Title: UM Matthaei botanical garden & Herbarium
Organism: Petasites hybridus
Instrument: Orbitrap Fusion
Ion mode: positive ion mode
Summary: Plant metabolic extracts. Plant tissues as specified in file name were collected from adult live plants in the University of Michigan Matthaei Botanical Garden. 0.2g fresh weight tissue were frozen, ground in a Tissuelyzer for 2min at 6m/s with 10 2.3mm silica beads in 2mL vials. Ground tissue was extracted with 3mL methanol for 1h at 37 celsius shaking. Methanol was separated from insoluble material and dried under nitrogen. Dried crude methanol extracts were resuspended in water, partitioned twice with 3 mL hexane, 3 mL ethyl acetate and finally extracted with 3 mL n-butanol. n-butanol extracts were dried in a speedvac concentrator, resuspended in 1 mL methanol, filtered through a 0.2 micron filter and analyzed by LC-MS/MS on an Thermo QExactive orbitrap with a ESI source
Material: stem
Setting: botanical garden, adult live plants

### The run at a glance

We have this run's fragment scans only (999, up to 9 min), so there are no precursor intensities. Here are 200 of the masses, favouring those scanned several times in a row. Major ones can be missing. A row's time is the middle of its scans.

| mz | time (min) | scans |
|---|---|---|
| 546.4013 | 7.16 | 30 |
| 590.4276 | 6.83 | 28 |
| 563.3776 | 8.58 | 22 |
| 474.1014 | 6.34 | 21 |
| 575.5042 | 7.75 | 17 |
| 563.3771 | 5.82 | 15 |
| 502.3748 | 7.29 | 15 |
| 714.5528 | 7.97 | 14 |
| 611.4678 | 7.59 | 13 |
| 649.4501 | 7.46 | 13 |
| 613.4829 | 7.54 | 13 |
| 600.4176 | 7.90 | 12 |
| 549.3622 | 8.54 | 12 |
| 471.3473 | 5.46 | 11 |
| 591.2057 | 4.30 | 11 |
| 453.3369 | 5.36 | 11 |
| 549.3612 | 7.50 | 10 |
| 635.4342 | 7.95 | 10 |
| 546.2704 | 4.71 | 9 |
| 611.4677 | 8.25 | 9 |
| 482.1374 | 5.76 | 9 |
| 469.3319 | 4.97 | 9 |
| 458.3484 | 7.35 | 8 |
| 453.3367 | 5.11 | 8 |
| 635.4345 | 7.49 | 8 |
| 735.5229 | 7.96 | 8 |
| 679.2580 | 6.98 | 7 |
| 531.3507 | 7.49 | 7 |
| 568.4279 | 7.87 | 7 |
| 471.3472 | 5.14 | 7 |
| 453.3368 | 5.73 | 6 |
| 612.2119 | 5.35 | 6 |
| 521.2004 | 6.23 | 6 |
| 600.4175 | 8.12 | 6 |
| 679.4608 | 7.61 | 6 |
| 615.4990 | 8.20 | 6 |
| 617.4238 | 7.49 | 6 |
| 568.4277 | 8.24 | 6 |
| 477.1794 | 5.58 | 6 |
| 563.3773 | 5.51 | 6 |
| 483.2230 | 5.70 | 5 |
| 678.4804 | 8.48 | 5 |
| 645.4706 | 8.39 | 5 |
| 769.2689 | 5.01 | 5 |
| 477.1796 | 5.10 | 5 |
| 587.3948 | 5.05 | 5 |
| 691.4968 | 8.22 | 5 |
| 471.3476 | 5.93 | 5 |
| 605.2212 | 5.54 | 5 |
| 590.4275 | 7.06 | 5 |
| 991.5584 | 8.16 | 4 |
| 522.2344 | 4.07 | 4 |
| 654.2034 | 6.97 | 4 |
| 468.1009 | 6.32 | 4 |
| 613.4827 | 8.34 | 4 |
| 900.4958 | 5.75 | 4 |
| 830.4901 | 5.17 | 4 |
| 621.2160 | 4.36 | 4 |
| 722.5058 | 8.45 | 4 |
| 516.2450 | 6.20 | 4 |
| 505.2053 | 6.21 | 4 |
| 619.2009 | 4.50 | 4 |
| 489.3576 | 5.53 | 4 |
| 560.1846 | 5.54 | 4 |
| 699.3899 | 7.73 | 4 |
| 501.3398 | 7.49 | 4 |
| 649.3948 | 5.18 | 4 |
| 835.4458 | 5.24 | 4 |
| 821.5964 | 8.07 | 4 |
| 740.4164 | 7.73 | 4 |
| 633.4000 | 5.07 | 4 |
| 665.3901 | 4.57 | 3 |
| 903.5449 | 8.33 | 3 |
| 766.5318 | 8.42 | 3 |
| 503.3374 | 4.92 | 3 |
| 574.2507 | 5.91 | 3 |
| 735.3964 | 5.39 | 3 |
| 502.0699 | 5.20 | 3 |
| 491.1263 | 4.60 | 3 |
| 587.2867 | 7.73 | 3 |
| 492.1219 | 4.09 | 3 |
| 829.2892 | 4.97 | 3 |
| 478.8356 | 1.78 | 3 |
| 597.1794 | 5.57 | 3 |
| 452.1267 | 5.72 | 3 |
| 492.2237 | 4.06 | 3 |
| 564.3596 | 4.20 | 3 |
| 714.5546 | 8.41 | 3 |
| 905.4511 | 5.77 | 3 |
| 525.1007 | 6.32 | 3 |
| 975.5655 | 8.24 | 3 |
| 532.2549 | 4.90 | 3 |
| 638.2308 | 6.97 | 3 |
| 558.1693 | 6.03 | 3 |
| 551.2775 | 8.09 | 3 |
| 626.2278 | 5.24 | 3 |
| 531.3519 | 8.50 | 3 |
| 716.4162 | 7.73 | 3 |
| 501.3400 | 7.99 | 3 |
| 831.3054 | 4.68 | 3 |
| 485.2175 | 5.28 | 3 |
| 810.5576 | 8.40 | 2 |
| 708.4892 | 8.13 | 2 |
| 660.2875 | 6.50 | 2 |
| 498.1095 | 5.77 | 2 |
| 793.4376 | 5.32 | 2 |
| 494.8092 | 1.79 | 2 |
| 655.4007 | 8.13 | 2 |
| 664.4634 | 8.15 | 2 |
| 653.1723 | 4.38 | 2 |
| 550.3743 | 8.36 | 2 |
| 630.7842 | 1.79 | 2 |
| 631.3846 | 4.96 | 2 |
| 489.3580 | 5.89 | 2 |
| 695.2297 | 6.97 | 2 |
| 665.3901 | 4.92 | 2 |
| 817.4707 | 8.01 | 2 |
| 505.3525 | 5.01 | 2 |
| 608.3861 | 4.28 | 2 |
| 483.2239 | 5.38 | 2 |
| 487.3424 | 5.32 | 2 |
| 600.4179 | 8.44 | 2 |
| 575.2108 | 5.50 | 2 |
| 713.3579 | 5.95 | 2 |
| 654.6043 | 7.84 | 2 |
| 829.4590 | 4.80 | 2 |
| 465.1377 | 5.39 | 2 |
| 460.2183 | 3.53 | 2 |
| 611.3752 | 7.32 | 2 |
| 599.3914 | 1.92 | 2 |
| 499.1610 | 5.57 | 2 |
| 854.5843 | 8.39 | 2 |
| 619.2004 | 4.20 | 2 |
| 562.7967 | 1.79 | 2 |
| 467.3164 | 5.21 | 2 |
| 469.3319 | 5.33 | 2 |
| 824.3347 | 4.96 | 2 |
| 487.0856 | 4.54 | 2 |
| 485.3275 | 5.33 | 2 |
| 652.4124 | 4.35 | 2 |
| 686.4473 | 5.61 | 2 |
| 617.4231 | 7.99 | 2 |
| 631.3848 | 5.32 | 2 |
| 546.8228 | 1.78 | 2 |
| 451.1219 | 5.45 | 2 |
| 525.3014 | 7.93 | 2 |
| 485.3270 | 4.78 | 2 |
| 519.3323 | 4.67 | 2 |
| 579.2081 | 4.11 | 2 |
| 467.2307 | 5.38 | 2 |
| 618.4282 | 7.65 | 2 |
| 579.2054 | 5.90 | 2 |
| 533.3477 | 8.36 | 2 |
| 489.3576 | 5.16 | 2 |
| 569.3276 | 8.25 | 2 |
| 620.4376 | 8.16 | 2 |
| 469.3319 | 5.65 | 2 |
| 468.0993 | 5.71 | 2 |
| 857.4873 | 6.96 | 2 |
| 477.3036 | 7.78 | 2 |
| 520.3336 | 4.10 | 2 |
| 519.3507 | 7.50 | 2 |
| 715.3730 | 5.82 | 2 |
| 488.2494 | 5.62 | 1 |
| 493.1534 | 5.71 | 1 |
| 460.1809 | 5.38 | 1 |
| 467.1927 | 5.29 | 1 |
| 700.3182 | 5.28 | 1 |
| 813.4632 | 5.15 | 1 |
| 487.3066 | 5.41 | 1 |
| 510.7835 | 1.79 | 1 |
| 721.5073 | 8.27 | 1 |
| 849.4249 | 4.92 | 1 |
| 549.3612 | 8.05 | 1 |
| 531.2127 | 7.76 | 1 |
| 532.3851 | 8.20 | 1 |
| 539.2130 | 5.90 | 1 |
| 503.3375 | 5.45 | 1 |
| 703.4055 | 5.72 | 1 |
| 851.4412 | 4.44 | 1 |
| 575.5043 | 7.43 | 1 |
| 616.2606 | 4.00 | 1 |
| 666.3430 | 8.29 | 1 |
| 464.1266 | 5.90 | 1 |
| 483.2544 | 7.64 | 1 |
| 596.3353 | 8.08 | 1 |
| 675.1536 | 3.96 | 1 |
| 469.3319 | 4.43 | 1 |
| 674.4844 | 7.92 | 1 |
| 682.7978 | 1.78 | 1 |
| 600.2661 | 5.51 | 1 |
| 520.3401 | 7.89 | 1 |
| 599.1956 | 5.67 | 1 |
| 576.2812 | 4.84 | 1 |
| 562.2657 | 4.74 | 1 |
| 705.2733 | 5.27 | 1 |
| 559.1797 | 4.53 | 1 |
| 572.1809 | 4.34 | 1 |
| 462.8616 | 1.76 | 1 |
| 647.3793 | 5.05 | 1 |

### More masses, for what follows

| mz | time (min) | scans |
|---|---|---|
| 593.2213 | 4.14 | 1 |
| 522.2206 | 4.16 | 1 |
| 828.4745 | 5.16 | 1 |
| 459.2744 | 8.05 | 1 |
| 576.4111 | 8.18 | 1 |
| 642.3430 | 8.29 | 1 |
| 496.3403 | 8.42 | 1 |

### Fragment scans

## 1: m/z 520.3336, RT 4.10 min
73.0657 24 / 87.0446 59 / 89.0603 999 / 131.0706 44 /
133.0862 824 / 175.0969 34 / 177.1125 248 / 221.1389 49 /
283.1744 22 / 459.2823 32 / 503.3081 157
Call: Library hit: undecaethylene glycol; C22H46O12; [M+NH4]+; OCCOCCOCCOCCOCCOCCOCCOCCOCCOCCOCCO.
Assigned peaks: 73.0657 = C4H9O+; 87.0446 = C4H7O2+; 89.0603 = C4H9O2+ (piece *CCOCCO); 131.0706 = C6H11O3+; 133.0862 = C6H13O3+ (piece *CCOCCOCCO); 175.0969 = C8H15O4+; 177.1125 = C8H17O4+ (piece *CCOCCOCCOCCO); 221.1389 = C10H21O5+ (piece *CCOCCOCCOCCOCCO); 503.3081 = C22H47O12+ (loss of NH3)

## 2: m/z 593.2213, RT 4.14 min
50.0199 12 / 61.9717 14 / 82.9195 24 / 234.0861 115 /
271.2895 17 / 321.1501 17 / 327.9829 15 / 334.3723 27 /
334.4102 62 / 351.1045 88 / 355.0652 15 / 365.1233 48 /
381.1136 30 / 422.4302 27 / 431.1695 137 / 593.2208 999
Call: Tentatively COc1cc(C(O)C(CO)Oc2c(OC)cc(CCCO)cc2OC)ccc1OC1OC(CO)C(O)C(O)C1O or a related isomer (C27H38O13, [M+Na]+). Likely class: Lignan glycosides.
Assigned peaks: 234.0861 = C11H15NaO4+•; 321.1501 = C21H21O3+; 351.1045 = C15H20NaO8+; 365.1233 = C18H21O8+; 593.2208 = precursor
Possible structures for C27H38O13 [M+Na]+ (probability): COc1cc(C(O)C(CO)Oc2c(OC)cc(CCCO)cc2OC)ccc1OC1OC(CO)C(O)C(O)C1O (36%); other (64%)

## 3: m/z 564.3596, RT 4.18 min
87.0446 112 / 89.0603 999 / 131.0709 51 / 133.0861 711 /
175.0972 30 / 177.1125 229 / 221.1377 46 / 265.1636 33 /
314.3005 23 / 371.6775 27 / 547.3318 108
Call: C24H50O13, seen as [M+NH4]+. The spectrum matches dodecaethylene glycol, OCCOCCOCCOCCOCCOCCOCCOCCOCCOCCOCCOCCO (MSI level 2). Regioisomers cannot be ruled out by MS2.
Assigned peaks: 87.0446 = C4H7O2+; 89.0603 = C4H9O2+ (piece *CCOCCO); 131.0709 = C6H11O3+; 133.0861 = C6H13O3+ (piece *CCOCCOCCO); 175.0972 = C8H15O4+; 177.1125 = C8H17O4+ (piece *CCOCCOCCOCCO); 221.1377 = C10H21O5+ (piece *CCOCCOCCOCCOCCO); 265.1636 = C12H25O6+ (piece *CCOCCOCCOCCOCCOCCO); 547.3318 = C24H51O13+ (loss of NH3)

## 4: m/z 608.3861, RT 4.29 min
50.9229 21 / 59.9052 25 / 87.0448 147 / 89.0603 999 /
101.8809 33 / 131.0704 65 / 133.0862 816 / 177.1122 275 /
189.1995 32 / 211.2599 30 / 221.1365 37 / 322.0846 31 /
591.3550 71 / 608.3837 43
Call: Tentative: HO-PEG13-OH (C26H54O14, [M+NH4]+), OCCOCCOCCOCCOCCOCCOCCOCCOCCOCCOCCOCCOCCO, or a close isomer.
Assigned peaks: 87.0448 = C4H7O2+; 89.0603 = C4H9O2+; 133.0862 = C6H13O3+; 177.1122 = C8H17O4+; 608.3837 = precursor

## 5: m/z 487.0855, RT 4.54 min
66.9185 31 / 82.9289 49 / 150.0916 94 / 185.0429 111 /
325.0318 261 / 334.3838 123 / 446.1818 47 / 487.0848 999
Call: Tentatively Hyperoside, O=c1c(OC2OC(CO)C(O)C(O)C2O)c(-c2ccc(O)c(O)c2)oc2cc(O)cc(O)c12 or a related isomer (C21H20O12, [M+Na]+).
Assigned peaks: 185.0429 = C6H10NaO5+; 325.0318 = C15H10NaO7+; 487.0848 = precursor
Possible structures for C21H20O12 [M+Na]+ (probability): Hyperoside, O=c1c(OC2OC(CO)C(O)C(O)C2O)c(-c2ccc(O)c(O)c2)oc2cc(O)cc(O)c12 (35%); Isoquercitroside, O=c1c(OC2OC(C(O)CO)C(O)C2O)c(-c2ccc(O)c(O)c2)oc2cc(O)cc(O)c12 (4%); other (61%)

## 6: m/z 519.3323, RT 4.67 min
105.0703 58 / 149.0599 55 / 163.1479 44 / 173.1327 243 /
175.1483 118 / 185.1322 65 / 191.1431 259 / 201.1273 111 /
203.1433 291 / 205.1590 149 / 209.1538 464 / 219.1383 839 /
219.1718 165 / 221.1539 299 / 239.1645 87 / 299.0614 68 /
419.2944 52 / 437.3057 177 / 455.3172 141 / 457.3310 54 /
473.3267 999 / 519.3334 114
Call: Tentatively CC1(C)CCC2(C(=O)O)CCC3(C)C(=CCC4C5(C)CC(O)C(O)C(C)(C(=O)O)C5CCC43C)C2C1O or a related isomer (C30H46O7, [M+H]+).
Assigned peaks: 105.0703 = C8H9+; 149.0599 = C9H9O2+; 163.1479 = C12H19+; 173.1327 = C13H17+; 175.1483 = C13H19+; 185.1322 = C14H17+; 191.1431 = C13H19O+; 201.1273 = C14H17O+; 203.1433 = C14H19O+; 205.1590 = C14H21O+; 209.1538 = C13H21O2+; 219.1383 = C14H19O2+; 221.1539 = C14H21O2+; 239.1645 = C14H23O3+; 419.2944 = C29H39O2+; 437.3057 = C29H41O3+; 455.3172 = C29H43O4+ (loss of CH2O2 + H2O); 457.3310 = C29H45O4+ (loss of CH2O3); 473.3267 = C29H45O5+ (loss of CH2O2); 519.3334 = precursor

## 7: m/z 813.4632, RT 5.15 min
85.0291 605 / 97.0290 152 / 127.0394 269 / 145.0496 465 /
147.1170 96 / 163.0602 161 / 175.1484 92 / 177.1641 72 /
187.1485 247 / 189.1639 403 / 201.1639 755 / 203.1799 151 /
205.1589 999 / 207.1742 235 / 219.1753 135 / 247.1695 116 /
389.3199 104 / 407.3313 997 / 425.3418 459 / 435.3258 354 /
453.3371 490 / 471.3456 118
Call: Tentatively CC1(C)CCC2(C(=O)OC3OC(COC4OC(CO)C(O)C(O)C4O)C(O)C(O)C3O)CCC3(C)C(=CCC4C5(C)CC(O)C(O)C(C)(C)C5CCC43C)C2C1O or a related isomer (C42H68O15, [M+H]+).
Assigned peaks: 85.0291 = C4H5O2+; 97.0290 = C5H5O2+; 127.0394 = C6H7O3+; 145.0496 = C6H9O4+; 147.1170 = C11H15+; 163.0602 = C6H11O5+; 175.1484 = C13H19+; 177.1641 = C13H21+; 187.1485 = C14H19+; 189.1639 = C14H21+; 201.1639 = C15H21+; 203.1799 = C15H23+; 205.1589 = C14H21O+; 207.1742 = C14H23O+; 219.1753 = C15H23O+; 247.1695 = C16H23O2+; 389.3199 = C29H41+; 407.3313 = C29H43O+; 425.3418 = C29H45O2+; 435.3258 = C30H43O2+; 453.3371 = C30H45O3+; 471.3456 = C30H47O4+

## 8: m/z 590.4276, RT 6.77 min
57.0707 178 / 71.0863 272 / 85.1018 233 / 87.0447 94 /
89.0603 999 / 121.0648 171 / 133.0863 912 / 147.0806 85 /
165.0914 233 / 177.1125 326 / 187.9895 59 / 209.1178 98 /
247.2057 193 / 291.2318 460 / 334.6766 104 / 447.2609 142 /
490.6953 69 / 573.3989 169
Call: Tentatively CCCCCCCCCc1ccc(OCCOCCOCCOCCOCCOCCOCCOCCO)cc1 or a related isomer (C31H56O9, [M+NH4]+). Likely class: Phenol ethers.
Assigned peaks: 57.0707 = C4H9+; 71.0863 = C5H11+; 85.1018 = C6H13+; 87.0447 = C4H7O2+; 121.0648 = C8H9O+; 147.0806 = C10H11O+; 165.0914 = C10H13O2+; 209.1178 = C12H17O3+; 247.2057 = C17H27O+; 291.2318 = C19H31O2+; 447.2609 = C22H39O9+; 573.3989 = C31H57O9+ (loss of NH3)
Possible structures for C31H56O9 [M+NH4]+ (probability): CCCCCCCCCc1ccc(OCCOCCOCCOCCOCCOCCOCCOCCO)cc1 (42%); CCCCCCC(C)(C)c1ccc(OCCOCCOCCOCCOCCOCCOCCOCCO)cc1 (7%); CCC(C)CCC(CC)c1ccc(OCCOCCOCCOCCOCCOCCOCCOCCO)cc1 (3%); other (48%)

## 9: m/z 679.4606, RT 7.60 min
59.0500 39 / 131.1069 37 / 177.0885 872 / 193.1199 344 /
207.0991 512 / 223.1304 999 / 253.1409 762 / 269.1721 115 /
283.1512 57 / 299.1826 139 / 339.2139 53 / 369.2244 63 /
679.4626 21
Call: Likely PPG (11), CC(O)COC(C)COC(C)COC(C)COC(C)COC(C)COC(C)COC(C)COC(C)COC(C)COC(C)CO (C33H68O12, [M+Na]+). This ion alone may not settle the call.
Assigned peaks: 269.1721 = C13H26NaO4+; 299.1826 = C14H28NaO5+; 679.4626 = precursor

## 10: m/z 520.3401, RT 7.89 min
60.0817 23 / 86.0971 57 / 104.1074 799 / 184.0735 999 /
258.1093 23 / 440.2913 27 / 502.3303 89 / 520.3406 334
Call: lysophosphatidylcholine; LPC 18:2; C26H50NO7P; [M+H]+. Double-bond position and branching are not determined.
Assigned peaks: 86.0971 = C5H12N+; 104.1074 = C5H14NO+; 184.0735 = C5H15NO4P+; 502.3303 = C26H49NO6P+ (loss of H2O); 520.3406 = precursor

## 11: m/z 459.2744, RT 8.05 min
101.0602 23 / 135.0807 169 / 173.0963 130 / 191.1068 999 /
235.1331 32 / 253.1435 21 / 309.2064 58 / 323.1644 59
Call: Likely CCCCOCCOCC(O)COc1ccc(C(C)(C)c2ccc(OCC3CO3)cc2)cc1 (C27H38O6, [M+H]+).
Assigned peaks: 135.0807 = C9H11O+; 173.0963 = C12H13O+; 191.1068 = C12H15O2+ (piece *C(C)(C)c1ccc(OCC2CO2)cc1); 309.2064 = C18H29O4+ (piece *C(C)(C)c1ccc(OCC(O)COCCOCCCC)cc1)
Possible structures for C27H38O6 [M+H]+ (probability): CCCCOCCOCC(O)COc1ccc(C(C)(C)c2ccc(OCC3CO3)cc2)cc1 (71%); other (29%)

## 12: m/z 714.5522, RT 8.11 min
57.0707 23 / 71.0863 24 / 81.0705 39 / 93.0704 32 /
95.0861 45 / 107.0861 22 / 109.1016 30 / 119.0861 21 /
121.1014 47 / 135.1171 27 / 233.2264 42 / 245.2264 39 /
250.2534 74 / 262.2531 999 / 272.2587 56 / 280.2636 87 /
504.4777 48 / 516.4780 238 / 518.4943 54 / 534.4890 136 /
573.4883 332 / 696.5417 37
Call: A weak lead: HexCer 34:2;O3, C40H75NO9, [M+H]+.
Assigned peaks: 95.0861 = C7H11+; 121.1014 = C9H13+; 233.2264 = C17H29+; 250.2534 = C17H32N+; 262.2531 = C18H32N+; 272.2587 = C16H34NO2+; 280.2636 = C18H34NO+; 504.4777 = C33H62NO2+; 516.4780 = C34H62NO2+; 518.4943 = C34H64NO2+; 534.4890 = C34H64NO3+; 573.4883 = C37H65O4+

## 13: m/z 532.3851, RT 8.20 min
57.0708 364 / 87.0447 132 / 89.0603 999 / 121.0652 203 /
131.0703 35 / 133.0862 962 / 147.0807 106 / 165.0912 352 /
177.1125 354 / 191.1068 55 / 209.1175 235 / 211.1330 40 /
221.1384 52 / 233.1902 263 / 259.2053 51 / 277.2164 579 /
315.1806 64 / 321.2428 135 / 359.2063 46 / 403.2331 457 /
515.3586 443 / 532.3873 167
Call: Likely CC(C)(C)CC(C)(C)c1ccc(OCCOCCOCCOCCOCCOCCOCCO)cc1 (C28H50O8, [M+NH4]+).
Assigned peaks: 57.0708 = C4H9+ (piece *C(C)(C)C); 87.0447 = C4H7O2+; 121.0652 = C8H9O+; 147.0807 = C10H11O+; 165.0912 = C10H13O2+; 191.1068 = C12H15O2+; 209.1175 = C12H17O3+; 211.1330 = C12H19O3+; 233.1902 = C16H25O+ (piece *CCOc1ccc(C(C)(C)CC(C)(C)C)cc1); 259.2053 = C18H27O+; 277.2164 = C18H29O2+ (piece *CCOCCOc1ccc(C(C)(C)CC(C)(C)C)cc1); 315.1806 = C16H27O6+; 359.2063 = C18H31O7+; 403.2331 = C20H35O8+ (piece *c1ccc(OCCOCCOCCOCCOCCOCCOCCO)cc1); 515.3586 = C28H51O8+ (loss of NH3); 532.3873 = precursor
Possible structures for C28H50O8 [M+NH4]+ (probability): CC(C)(C)CC(C)(C)c1ccc(OCCOCCOCCOCCOCCOCCOCCO)cc1 (79%); other (21%)

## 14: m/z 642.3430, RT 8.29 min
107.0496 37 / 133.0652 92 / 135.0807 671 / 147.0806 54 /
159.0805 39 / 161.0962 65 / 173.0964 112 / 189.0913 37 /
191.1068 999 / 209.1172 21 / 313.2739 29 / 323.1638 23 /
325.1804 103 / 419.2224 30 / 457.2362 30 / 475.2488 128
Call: Likely CC(C)(c1ccc(OCC(O)COc2ccc(C(C)(C)c3ccc(OCC4CO4)cc3)cc2)cc1)c1ccc(OCC2CO2)cc1 (C39H44O7, [M+NH4]+).
Assigned peaks: 133.0652 = C9H9O+; 135.0807 = C9H11O+; 147.0806 = C10H11O+; 161.0962 = C11H13O+; 173.0964 = C12H13O+; 191.1068 = C12H15O2+ (piece *C(C)(C)c1ccc(OCC2CO2)cc1); 325.1804 = C21H25O3+; 475.2488 = C30H35O5+
Possible structures for C39H44O7 [M+NH4]+ (probability): CC(C)(c1ccc(OCC(O)COc2ccc(C(C)(C)c3ccc(OCC4CO4)cc3)cc2)cc1)c1ccc(OCC2CO2)cc1 (70%); other (30%)

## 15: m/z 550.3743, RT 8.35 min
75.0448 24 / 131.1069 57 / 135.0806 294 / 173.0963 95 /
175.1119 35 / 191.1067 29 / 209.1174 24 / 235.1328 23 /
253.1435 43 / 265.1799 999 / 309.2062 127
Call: Tentatively CCCCOCCOCC(O)COc1ccc(C(C)(C)c2ccc(OCC(O)COCCCC)cc2)cc1 (C31H48O7, [M+NH4]+).
Assigned peaks: 131.1069 = C7H15O2+; 135.0806 = C9H11O+; 173.0963 = C12H13O+; 253.1435 = C14H21O4+; 265.1799 = C16H25O3+; 309.2062 = C18H29O4+
Possible structures for C31H48O7 [M+NH4]+ (probability): CCCCOCCOCC(O)COc1ccc(C(C)(C)c2ccc(OCC(O)COCCCC)cc2)cc1 (65%); CC(C)COCCOCC(O)COc1ccc(C(C)(C)c2ccc(OCC(O)COCC(C)C)cc2)cc1 (in silico) (3%); other (32%)

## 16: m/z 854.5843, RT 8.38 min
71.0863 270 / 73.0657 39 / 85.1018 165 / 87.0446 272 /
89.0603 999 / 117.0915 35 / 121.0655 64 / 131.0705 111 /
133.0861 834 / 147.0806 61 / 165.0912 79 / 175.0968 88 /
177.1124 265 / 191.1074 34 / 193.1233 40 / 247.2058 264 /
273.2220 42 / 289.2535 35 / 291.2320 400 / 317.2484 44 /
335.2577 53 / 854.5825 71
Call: Tentatively CCCCCCCCCc1ccc(OCCOCCOCCOCCOCCOCCOCCOCCOCCOCCOCCOCCOCCOCCO)cc1 or a related isomer (C43H80O15, [M+NH4]+). Likely class: Phenol ethers.
Assigned peaks: 71.0863 = C5H11+; 85.1018 = C6H13+; 87.0446 = C4H7O2+; 89.0603 = C4H9O2+; 121.0655 = C8H9O+; 131.0705 = C6H11O3+; 133.0861 = C6H13O3+; 147.0806 = C10H11O+; 165.0912 = C10H13O2+; 175.0968 = C8H15O4+; 177.1124 = C8H17O4+; 247.2058 = C17H27O+; 273.2220 = C19H29O+; 291.2320 = C19H31O2+; 317.2484 = C21H33O2+; 335.2577 = C21H35O3+; 854.5825 = precursor
Possible structures for C43H80O15 [M+NH4]+ (probability): CCCCCCCCCc1ccc(OCCOCCOCCOCCOCCOCCOCCOCCOCCOCCOCCOCCOCCOCCO)cc1 (33%); CCC(C)CCC(CC)c1ccc(OCCOCCOCCOCCOCCOCCOCCOCCOCCOCCOCCOCCOCCOCCO)cc1 (6%); CCCCCCC(C)(C)c1ccc(OCCOCCOCCOCCOCCOCCOCCOCCOCCOCCOCCOCCOCCOCCO)cc1 (4%); other (57%)

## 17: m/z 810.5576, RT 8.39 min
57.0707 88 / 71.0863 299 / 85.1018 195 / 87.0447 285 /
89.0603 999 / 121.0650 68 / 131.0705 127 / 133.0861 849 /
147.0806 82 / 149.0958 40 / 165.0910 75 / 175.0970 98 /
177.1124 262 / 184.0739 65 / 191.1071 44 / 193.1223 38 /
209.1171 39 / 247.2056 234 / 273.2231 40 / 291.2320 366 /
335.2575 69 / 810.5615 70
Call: Tentatively CCCCCCCCCc1ccc(OCCOCCOCCOCCOCCOCCOCCOCCOCCOCCOCCOCCOCCO)cc1 or a related isomer (C41H76O14, [M+NH4]+).
Assigned peaks: 57.0707 = C4H9+; 71.0863 = C5H11+; 85.1018 = C6H13+; 87.0447 = C4H7O2+; 89.0603 = C4H9O2+; 121.0650 = C8H9O+; 131.0705 = C6H11O3+; 133.0861 = C6H13O3+; 147.0806 = C10H11O+; 165.0910 = C10H13O2+; 175.0970 = C8H15O4+; 177.1124 = C8H17O4+; 191.1071 = C12H15O2+; 247.2056 = C17H27O+; 291.2320 = C19H31O2+; 335.2575 = C21H35O3+; 810.5615 = precursor
Possible structures for C41H76O14 [M+NH4]+ (probability): CCCCCCCCCc1ccc(OCCOCCOCCOCCOCCOCCOCCOCCOCCOCCOCCOCCOCCO)cc1 (23%); CCCCCCC(C)(C)c1ccc(OCCOCCOCCOCCOCCOCCOCCOCCOCCOCCOCCOCCOCCO)cc1 (5%); CCC(C)CCC(CC)c1ccc(OCCOCCOCCOCCOCCOCCOCCOCCOCCOCCOCCOCCOCCO)cc1 (5%); CCCCCC(C)(CC)c1ccc(OCCOCCOCCOCCOCCOCCOCCOCCOCCOCCOCCOCCOCCO)cc1 (3%); other (64%)

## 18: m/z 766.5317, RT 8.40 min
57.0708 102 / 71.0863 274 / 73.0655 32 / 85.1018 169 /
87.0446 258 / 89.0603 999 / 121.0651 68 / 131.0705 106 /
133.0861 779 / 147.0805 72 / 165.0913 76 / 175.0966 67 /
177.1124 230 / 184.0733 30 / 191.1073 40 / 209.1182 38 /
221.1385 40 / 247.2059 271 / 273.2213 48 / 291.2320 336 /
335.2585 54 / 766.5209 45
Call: Tentatively CCCCCCCCCc1ccc(OCCOCCOCCOCCOCCOCCOCCOCCOCCOCCOCCOCCO)cc1 or a related isomer (C39H72O13, [M+NH4]+).
Assigned peaks: 57.0708 = C4H9+; 71.0863 = C5H11+; 85.1018 = C6H13+; 87.0446 = C4H7O2+; 89.0603 = C4H9O2+; 121.0651 = C8H9O+; 131.0705 = C6H11O3+; 133.0861 = C6H13O3+; 147.0805 = C10H11O+; 165.0913 = C10H13O2+; 175.0966 = C8H15O4+; 177.1124 = C8H17O4+; 221.1385 = C10H21O5+; 247.2059 = C17H27O+; 273.2213 = C19H29O+; 291.2320 = C19H31O2+; 335.2585 = C21H35O3+
Possible structures for C39H72O13 [M+NH4]+ (probability): CCCCCCCCCc1ccc(OCCOCCOCCOCCOCCOCCOCCOCCOCCOCCOCCOCCO)cc1 (33%); CCCCCCC(C)(C)c1ccc(OCCOCCOCCOCCOCCOCCOCCOCCOCCOCCOCCOCCO)cc1 (4%); other (63%)

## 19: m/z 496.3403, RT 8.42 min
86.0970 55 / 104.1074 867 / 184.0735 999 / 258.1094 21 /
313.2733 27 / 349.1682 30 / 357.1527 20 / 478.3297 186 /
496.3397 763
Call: Lipid: LPC 16:0 (C24H50NO7P, [M+H]+). Branching and the place of the chain on the backbone are not determined.
Assigned peaks: 86.0970 = C5H12N+; 104.1074 = C5H14NO+; 184.0735 = C5H15NO4P+; 478.3297 = C24H49NO6P+ (loss of H2O); 496.3397 = precursor

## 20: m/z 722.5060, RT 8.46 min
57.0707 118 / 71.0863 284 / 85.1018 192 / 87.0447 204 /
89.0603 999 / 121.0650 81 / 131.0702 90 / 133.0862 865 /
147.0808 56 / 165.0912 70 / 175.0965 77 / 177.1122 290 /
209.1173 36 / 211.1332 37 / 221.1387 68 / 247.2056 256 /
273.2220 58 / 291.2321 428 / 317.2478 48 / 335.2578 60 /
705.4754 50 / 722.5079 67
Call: Tentatively CCCCCCCCCc1ccc(OCCOCCOCCOCCOCCOCCOCCOCCOCCOCCOCCO)cc1 or a related isomer (C37H68O12, [M+NH4]+).
Assigned peaks: 57.0707 = C4H9+; 71.0863 = C5H11+; 85.1018 = C6H13+; 87.0447 = C4H7O2+; 89.0603 = C4H9O2+; 121.0650 = C8H9O+; 131.0702 = C6H11O3+; 133.0862 = C6H13O3+; 147.0808 = C10H11O+; 165.0912 = C10H13O2+; 175.0965 = C8H15O4+; 177.1122 = C8H17O4+; 221.1387 = C10H21O5+; 247.2056 = C17H27O+; 273.2220 = C19H29O+; 291.2321 = C19H31O2+; 317.2478 = C21H33O2+; 335.2578 = C21H35O3+; 705.4754 = C37H69O12+ (loss of NH3); 722.5079 = precursor
Possible structures for C37H68O12 [M+NH4]+ (probability): CCCCCCCCCc1ccc(OCCOCCOCCOCCOCCOCCOCCOCCOCCOCCOCCO)cc1 (37%); CCCCCCC(C)(C)c1ccc(OCCOCCOCCOCCOCCOCCOCCOCCOCCOCCOCCO)cc1 (11%); CCC(C)CCC(CC)c1ccc(OCCOCCOCCOCCOCCOCCOCCOCCOCCOCCOCCO)cc1 (6%); other (46%)

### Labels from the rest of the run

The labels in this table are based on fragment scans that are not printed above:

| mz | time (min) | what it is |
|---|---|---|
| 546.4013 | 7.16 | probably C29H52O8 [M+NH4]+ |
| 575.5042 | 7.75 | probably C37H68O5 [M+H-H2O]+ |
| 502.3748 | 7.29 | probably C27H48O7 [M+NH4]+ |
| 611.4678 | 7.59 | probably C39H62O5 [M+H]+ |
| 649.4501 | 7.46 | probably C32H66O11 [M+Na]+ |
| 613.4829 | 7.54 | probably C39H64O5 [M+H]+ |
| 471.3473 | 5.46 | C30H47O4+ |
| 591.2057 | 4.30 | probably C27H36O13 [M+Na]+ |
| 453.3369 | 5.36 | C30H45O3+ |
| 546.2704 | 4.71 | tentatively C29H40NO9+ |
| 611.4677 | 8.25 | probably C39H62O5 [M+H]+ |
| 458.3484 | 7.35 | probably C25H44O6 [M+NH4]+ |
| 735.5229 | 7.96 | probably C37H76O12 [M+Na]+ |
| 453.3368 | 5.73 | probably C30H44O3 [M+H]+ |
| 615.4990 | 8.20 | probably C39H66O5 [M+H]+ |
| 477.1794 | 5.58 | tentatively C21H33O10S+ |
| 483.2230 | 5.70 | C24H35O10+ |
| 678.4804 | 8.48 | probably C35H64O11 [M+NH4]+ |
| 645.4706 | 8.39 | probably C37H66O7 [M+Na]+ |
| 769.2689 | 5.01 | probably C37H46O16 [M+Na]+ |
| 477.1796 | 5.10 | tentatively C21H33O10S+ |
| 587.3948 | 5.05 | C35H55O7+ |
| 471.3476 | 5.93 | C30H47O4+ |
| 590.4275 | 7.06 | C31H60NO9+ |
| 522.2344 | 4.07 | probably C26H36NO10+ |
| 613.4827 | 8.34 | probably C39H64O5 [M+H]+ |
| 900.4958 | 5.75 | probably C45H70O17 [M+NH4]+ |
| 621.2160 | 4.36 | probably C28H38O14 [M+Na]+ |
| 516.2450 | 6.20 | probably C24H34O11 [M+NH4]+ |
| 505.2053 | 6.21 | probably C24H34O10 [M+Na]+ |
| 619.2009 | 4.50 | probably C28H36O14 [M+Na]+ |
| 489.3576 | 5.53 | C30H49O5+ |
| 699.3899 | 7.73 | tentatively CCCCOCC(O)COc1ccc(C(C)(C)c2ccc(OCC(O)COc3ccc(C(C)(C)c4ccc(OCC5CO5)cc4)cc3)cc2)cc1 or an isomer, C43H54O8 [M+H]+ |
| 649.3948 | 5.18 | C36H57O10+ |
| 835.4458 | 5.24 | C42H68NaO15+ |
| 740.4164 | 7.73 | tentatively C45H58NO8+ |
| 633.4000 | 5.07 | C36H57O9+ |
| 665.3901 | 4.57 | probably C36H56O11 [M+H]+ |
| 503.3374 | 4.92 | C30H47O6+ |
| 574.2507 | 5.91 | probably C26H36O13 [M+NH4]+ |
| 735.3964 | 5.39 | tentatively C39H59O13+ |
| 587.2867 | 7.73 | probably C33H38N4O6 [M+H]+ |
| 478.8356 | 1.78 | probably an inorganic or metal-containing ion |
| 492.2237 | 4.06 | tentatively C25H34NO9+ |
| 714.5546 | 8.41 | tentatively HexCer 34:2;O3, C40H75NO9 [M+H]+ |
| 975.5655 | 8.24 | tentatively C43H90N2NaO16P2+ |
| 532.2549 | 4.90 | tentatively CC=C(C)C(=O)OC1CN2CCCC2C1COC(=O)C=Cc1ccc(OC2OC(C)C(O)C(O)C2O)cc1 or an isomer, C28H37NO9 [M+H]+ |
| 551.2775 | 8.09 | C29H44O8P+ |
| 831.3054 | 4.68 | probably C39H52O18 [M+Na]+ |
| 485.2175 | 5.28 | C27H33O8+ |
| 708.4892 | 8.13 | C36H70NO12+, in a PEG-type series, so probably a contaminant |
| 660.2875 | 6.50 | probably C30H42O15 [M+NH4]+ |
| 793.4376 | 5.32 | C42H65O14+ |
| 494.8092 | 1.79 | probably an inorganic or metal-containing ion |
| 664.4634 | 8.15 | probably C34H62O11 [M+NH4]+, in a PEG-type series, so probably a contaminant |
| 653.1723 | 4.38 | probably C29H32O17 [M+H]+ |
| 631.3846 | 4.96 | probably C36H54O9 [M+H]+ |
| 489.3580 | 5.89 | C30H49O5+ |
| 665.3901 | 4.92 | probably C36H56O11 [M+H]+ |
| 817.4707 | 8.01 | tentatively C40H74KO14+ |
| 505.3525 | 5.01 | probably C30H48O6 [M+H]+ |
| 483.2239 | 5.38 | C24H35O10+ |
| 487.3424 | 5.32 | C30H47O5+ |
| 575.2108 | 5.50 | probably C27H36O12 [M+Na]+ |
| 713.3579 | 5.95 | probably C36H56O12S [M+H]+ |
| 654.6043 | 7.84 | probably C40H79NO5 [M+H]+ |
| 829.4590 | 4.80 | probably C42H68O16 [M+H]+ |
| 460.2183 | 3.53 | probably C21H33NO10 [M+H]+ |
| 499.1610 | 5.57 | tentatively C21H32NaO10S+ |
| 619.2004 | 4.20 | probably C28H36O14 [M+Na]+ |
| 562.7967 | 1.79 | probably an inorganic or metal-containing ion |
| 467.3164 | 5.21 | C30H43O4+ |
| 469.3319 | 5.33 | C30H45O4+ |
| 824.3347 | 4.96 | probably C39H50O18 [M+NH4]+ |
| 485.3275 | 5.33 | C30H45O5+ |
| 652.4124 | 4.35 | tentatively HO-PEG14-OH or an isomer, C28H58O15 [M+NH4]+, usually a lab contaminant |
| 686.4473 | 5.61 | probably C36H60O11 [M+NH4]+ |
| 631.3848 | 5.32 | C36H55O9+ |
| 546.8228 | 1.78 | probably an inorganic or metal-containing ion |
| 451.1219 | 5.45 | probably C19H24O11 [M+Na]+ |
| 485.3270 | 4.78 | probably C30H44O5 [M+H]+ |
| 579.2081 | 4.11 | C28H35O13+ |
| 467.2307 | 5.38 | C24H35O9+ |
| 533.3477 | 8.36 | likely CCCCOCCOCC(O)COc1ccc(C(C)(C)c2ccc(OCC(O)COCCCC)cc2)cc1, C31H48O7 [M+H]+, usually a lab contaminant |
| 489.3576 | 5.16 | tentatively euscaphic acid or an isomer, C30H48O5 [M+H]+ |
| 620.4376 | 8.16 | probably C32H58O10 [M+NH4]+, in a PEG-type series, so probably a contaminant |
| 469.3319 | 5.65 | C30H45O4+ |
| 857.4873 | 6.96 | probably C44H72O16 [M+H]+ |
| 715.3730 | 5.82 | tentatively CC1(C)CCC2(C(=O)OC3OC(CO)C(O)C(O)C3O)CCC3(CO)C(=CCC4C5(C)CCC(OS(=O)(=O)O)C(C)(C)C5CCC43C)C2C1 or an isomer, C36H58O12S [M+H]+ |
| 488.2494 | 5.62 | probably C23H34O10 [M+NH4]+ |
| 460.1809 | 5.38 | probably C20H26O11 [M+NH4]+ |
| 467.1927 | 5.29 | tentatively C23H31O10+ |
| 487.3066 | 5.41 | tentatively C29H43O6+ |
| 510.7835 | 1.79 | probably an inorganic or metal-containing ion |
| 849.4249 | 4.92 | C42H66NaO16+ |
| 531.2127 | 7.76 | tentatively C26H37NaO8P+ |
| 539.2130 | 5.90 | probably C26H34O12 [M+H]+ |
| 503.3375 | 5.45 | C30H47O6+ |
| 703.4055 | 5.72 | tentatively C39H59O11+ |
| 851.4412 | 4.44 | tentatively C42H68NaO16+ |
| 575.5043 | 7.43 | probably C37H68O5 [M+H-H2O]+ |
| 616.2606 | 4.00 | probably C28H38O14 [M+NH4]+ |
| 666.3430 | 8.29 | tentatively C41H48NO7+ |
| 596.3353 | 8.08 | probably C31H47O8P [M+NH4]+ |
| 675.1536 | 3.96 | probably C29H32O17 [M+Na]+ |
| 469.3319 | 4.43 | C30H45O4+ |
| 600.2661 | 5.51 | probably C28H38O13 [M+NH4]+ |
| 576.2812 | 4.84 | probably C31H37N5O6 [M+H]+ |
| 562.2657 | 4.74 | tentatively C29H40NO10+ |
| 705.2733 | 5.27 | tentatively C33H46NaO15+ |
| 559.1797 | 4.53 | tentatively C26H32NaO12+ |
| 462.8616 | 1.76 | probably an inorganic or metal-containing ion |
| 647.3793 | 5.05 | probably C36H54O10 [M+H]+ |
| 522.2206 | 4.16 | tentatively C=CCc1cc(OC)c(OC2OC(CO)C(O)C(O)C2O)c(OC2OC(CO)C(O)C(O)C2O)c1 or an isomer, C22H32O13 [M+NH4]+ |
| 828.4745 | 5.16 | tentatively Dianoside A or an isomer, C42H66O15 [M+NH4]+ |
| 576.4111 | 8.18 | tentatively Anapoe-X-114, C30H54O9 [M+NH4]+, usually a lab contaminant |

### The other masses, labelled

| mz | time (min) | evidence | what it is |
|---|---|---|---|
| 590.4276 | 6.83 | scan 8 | tentatively CCCCCCCCCc1ccc(OCCOCCOCCOCCOCCOCCOCCOCCO)cc1 or an isomer, C31H56O9 [M+NH4]+, usually a lab contaminant |
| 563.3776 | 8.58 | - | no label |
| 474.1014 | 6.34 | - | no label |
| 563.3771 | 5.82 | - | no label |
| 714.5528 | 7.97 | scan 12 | tentatively HexCer 34:2;O3, C40H75NO9 [M+H]+ |
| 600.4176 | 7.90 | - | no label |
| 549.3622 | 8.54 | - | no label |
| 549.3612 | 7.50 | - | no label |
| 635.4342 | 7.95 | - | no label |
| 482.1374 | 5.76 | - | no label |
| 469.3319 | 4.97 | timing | probably [M+H-2H2O]+ of the molecule that gives 505.3525 (C30H48O6) |
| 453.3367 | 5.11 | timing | probably [M+H-2H2O]+ of the molecule that gives 489.3576 (tentatively euscaphic acid or an isomer) |
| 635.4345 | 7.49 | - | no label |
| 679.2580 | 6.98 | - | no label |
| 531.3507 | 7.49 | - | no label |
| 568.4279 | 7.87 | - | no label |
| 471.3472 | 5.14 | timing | probably [M+H-H2O]+ of the molecule that gives 489.3576 (tentatively euscaphic acid or an isomer) |
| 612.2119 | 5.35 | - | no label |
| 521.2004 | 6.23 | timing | probably [M+Na]+ of the molecule that gives 516.2450 (C24H34O11) |
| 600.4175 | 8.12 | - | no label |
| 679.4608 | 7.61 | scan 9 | likely PPG (11), C33H68O12 [M+Na]+, usually a lab contaminant |
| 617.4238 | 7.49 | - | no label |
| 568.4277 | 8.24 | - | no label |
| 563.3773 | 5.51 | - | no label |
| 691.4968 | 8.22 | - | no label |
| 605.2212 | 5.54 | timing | probably [M+Na]+ of the molecule that gives 600.2661 (C28H38O13) |
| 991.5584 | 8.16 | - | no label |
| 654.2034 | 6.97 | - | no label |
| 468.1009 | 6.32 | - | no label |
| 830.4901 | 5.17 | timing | probably [M+NH4]+ of the molecule that gives 813.4632 (C42H68O15) |
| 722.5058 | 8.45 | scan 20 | tentatively CCCCCCCCCc1ccc(OCCOCCOCCOCCOCCOCCOCCOCCOCCOCCOCCO)cc1 or an isomer, C37H68O12 [M+NH4]+, usually a lab contaminant |
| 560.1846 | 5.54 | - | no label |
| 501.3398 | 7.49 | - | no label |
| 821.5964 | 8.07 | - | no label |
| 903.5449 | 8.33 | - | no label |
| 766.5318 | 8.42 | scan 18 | tentatively CCCCCCCCCc1ccc(OCCOCCOCCOCCOCCOCCOCCOCCOCCOCCOCCOCCO)cc1 or an isomer, C39H72O13 [M+NH4]+, usually a lab contaminant |
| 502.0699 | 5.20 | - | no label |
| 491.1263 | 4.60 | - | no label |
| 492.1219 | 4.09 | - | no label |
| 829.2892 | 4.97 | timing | probably [M+Na]+ of the molecule that gives 824.3347 (C39H50O18) |
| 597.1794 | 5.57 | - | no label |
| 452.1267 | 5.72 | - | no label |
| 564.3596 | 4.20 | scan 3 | putatively dodecaethylene glycol, C24H50O13 [M+NH4]+, usually a lab contaminant |
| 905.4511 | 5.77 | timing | probably [M+Na]+ of the molecule that gives 900.4958 (C45H70O17) |
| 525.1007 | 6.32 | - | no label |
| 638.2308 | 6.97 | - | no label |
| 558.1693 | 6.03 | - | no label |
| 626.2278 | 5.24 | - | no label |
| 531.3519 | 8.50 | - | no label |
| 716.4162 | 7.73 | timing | probably [M+NH4]+ of the molecule that gives 699.3899 (C43H54O8) |
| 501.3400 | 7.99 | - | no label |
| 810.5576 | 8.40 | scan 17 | tentatively CCCCCCCCCc1ccc(OCCOCCOCCOCCOCCOCCOCCOCCOCCOCCOCCOCCOCCO)cc1 or an isomer, C41H76O14 [M+NH4]+, usually a lab contaminant |
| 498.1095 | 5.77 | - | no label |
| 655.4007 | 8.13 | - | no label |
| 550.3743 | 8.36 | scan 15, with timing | probably [M+NH4]+ of the molecule that gives 533.3477 (C31H48O7), usually a lab contaminant |
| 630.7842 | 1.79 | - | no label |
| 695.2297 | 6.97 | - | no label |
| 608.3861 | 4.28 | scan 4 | tentatively HO-PEG13-OH or an isomer, C26H54O14 [M+NH4]+, usually a lab contaminant |
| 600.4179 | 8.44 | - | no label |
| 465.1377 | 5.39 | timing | probably [M+Na]+ of the molecule that gives 460.1809 (C20H26O11) |
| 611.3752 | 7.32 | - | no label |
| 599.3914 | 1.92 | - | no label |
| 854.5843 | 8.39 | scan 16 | tentatively CCCCCCCCCc1ccc(OCCOCCOCCOCCOCCOCCOCCOCCOCCOCCOCCOCCOCCOCCO)cc1 or an isomer, C43H80O15 [M+NH4]+, usually a lab contaminant |
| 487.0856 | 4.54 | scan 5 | tentatively Hyperoside or an isomer, C21H20O12 [M+Na]+ |
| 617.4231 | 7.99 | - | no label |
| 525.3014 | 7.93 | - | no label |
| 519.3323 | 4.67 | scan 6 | tentatively CC1(C)CCC2(C(=O)O)CCC3(C)C(=CCC4C5(C)CC(O)C(O)C(C)(C(=O)O)C5CCC43C)C2C1O or an isomer, C30H46O7 [M+H]+ |
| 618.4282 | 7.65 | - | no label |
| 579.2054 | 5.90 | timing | probably [M+Na]+ of the molecule that gives 574.2507 (C26H36O13) |
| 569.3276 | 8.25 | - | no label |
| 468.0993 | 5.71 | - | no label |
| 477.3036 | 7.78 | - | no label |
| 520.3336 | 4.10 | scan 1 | putatively undecaethylene glycol, C22H46O12 [M+NH4]+, usually a lab contaminant |
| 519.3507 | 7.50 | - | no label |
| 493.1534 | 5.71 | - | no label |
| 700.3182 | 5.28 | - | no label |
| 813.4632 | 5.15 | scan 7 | tentatively CC1(C)CCC2(C(=O)OC3OC(COC4OC(CO)C(O)C(O)C4O)C(O)C(O)C3O)CCC3(C)C(=CCC4C5(C)CC(O)C(O)C(C)(C)C5CCC43C)C2C1O or an isomer, C42H68O15 [M+H]+ |
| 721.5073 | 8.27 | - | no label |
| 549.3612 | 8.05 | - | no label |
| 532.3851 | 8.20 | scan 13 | likely CC(C)(C)CC(C)(C)c1ccc(OCCOCCOCCOCCOCCOCCOCCO)cc1, C28H50O8 [M+NH4]+, usually a lab contaminant |
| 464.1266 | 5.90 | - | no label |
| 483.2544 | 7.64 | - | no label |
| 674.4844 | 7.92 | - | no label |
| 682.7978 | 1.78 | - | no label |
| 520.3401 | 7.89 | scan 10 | LPC 18:2, C26H50NO7P [M+H]+ |
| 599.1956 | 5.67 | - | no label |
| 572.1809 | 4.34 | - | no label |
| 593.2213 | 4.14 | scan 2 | tentatively COc1cc(C(O)C(CO)Oc2c(OC)cc(CCCO)cc2OC)ccc1OC1OC(CO)C(O)C(O)C1O or an isomer, C27H38O13 [M+Na]+ |
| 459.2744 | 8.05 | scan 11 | likely CCCCOCCOCC(O)COc1ccc(C(C)(C)c2ccc(OCC3CO3)cc2)cc1, C27H38O6 [M+H]+, usually a lab contaminant |
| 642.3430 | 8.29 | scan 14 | likely CC(C)(c1ccc(OCC(O)COc2ccc(C(C)(C)c3ccc(OCC4CO4)cc3)cc2)cc1)c1ccc(OCC2CO2)cc1, C39H44O7 [M+NH4]+, usually a lab contaminant |
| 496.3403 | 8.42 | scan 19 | LPC 16:0, C24H50NO7P [M+H]+ |

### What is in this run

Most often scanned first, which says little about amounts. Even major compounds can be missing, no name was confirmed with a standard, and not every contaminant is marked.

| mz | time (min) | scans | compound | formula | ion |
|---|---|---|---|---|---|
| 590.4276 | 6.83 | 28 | tentatively CCCCCCCCCc1ccc(OCCOCCOCCOCCOCCOCCOCCOCCO)cc1 or an isomer, usually a lab contaminant | C31H56O9 | [M+NH4]+ |
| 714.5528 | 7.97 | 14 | tentatively HexCer 34:2;O3 | C40H75NO9 | [M+H]+ |
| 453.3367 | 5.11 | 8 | tentatively euscaphic acid or an isomer | C30H48O5 | probably [M+H-2H2O]+ |
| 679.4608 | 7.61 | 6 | likely PPG (11), usually a lab contaminant | C33H68O12 | [M+Na]+ |
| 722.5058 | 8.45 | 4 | tentatively CCCCCCCCCc1ccc(OCCOCCOCCOCCOCCOCCOCCOCCOCCOCCOCCO)cc1 or an isomer, usually a lab contaminant | C37H68O12 | [M+NH4]+ |
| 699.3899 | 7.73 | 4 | tentatively CCCCOCC(O)COc1ccc(C(C)(C)c2ccc(OCC(O)COc3ccc(C(C)(C)c4ccc(OCC5CO5)cc4)cc3)cc2)cc1 or an isomer | C43H54O8 | [M+H]+ |
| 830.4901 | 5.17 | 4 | tentatively CC1(C)CCC2(C(=O)OC3OC(COC4OC(CO)C(O)C(O)C4O)C(O)C(O)C3O)CCC3(C)C(=CCC4C5(C)CC(O)C(O)C(C)(C)C5CCC43C)C2C1O or an isomer | C42H68O15 | probably [M+NH4]+ |
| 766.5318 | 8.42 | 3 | tentatively CCCCCCCCCc1ccc(OCCOCCOCCOCCOCCOCCOCCOCCOCCOCCOCCOCCO)cc1 or an isomer, usually a lab contaminant | C39H72O13 | [M+NH4]+ |
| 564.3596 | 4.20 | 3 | putatively dodecaethylene glycol, usually a lab contaminant | C24H50O13 | [M+NH4]+ |
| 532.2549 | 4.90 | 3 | tentatively CC=C(C)C(=O)OC1CN2CCCC2C1COC(=O)C=Cc1ccc(OC2OC(C)C(O)C(O)C2O)cc1 or an isomer | C28H37NO9 | [M+H]+ |
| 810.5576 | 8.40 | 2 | tentatively CCCCCCCCCc1ccc(OCCOCCOCCOCCOCCOCCOCCOCCOCCOCCOCCOCCOCCO)cc1 or an isomer, usually a lab contaminant | C41H76O14 | [M+NH4]+ |
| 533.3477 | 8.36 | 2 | likely CCCCOCCOCC(O)COc1ccc(C(C)(C)c2ccc(OCC(O)COCCCC)cc2)cc1, usually a lab contaminant | C31H48O7 | [M+H]+ |
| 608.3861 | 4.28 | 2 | tentatively HO-PEG13-OH or an isomer, usually a lab contaminant | C26H54O14 | [M+NH4]+ |
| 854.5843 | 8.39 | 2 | tentatively CCCCCCCCCc1ccc(OCCOCCOCCOCCOCCOCCOCCOCCOCCOCCOCCOCCOCCOCCO)cc1 or an isomer, usually a lab contaminant | C43H80O15 | [M+NH4]+ |
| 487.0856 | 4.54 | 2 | tentatively Hyperoside or an isomer | C21H20O12 | [M+Na]+ |
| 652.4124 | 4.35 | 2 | tentatively HO-PEG14-OH or an isomer, usually a lab contaminant | C28H58O15 | [M+NH4]+ |
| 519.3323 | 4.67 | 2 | tentatively CC1(C)CCC2(C(=O)O)CCC3(C)C(=CCC4C5(C)CC(O)C(O)C(C)(C(=O)O)C5CCC43C)C2C1O or an isomer | C30H46O7 | [M+H]+ |
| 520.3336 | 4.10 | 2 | putatively undecaethylene glycol, usually a lab contaminant | C22H46O12 | [M+NH4]+ |
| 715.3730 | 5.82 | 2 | tentatively CC1(C)CCC2(C(=O)OC3OC(CO)C(O)C(O)C3O)CCC3(CO)C(=CCC4C5(C)CCC(OS(=O)(=O)O)C(C)(C)C5CCC43C)C2C1 or an isomer | C36H58O12S | [M+H]+ |
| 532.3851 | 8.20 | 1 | likely CC(C)(C)CC(C)(C)c1ccc(OCCOCCOCCOCCOCCOCCOCCO)cc1, usually a lab contaminant | C28H50O8 | [M+NH4]+ |
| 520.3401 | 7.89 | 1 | LPC 18:2 | C26H50NO7P | [M+H]+ |
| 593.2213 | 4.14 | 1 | tentatively COc1cc(C(O)C(CO)Oc2c(OC)cc(CCCO)cc2OC)ccc1OC1OC(CO)C(O)C(O)C1O or an isomer | C27H38O13 | [M+Na]+ |
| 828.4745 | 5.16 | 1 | tentatively Dianoside A or an isomer | C42H66O15 | [M+NH4]+ |
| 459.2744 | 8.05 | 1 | likely CCCCOCCOCC(O)COc1ccc(C(C)(C)c2ccc(OCC3CO3)cc2)cc1, usually a lab contaminant | C27H38O6 | [M+H]+ |
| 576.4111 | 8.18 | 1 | tentatively Anapoe-X-114, usually a lab contaminant | C30H54O9 | [M+NH4]+ |
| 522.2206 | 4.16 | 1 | tentatively C=CCc1cc(OC)c(OC2OC(CO)C(O)C(O)C2O)c(OC2OC(CO)C(O)C(O)C2O)c1 or an isomer | C22H32O13 | [M+NH4]+ |
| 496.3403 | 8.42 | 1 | LPC 16:0 | C24H50NO7P | [M+H]+ |
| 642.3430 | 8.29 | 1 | likely CC(C)(c1ccc(OCC(O)COc2ccc(C(C)(C)c3ccc(OCC4CO4)cc3)cc2)cc1)c1ccc(OCC2CO2)cc1, usually a lab contaminant | C39H44O7 | [M+NH4]+ |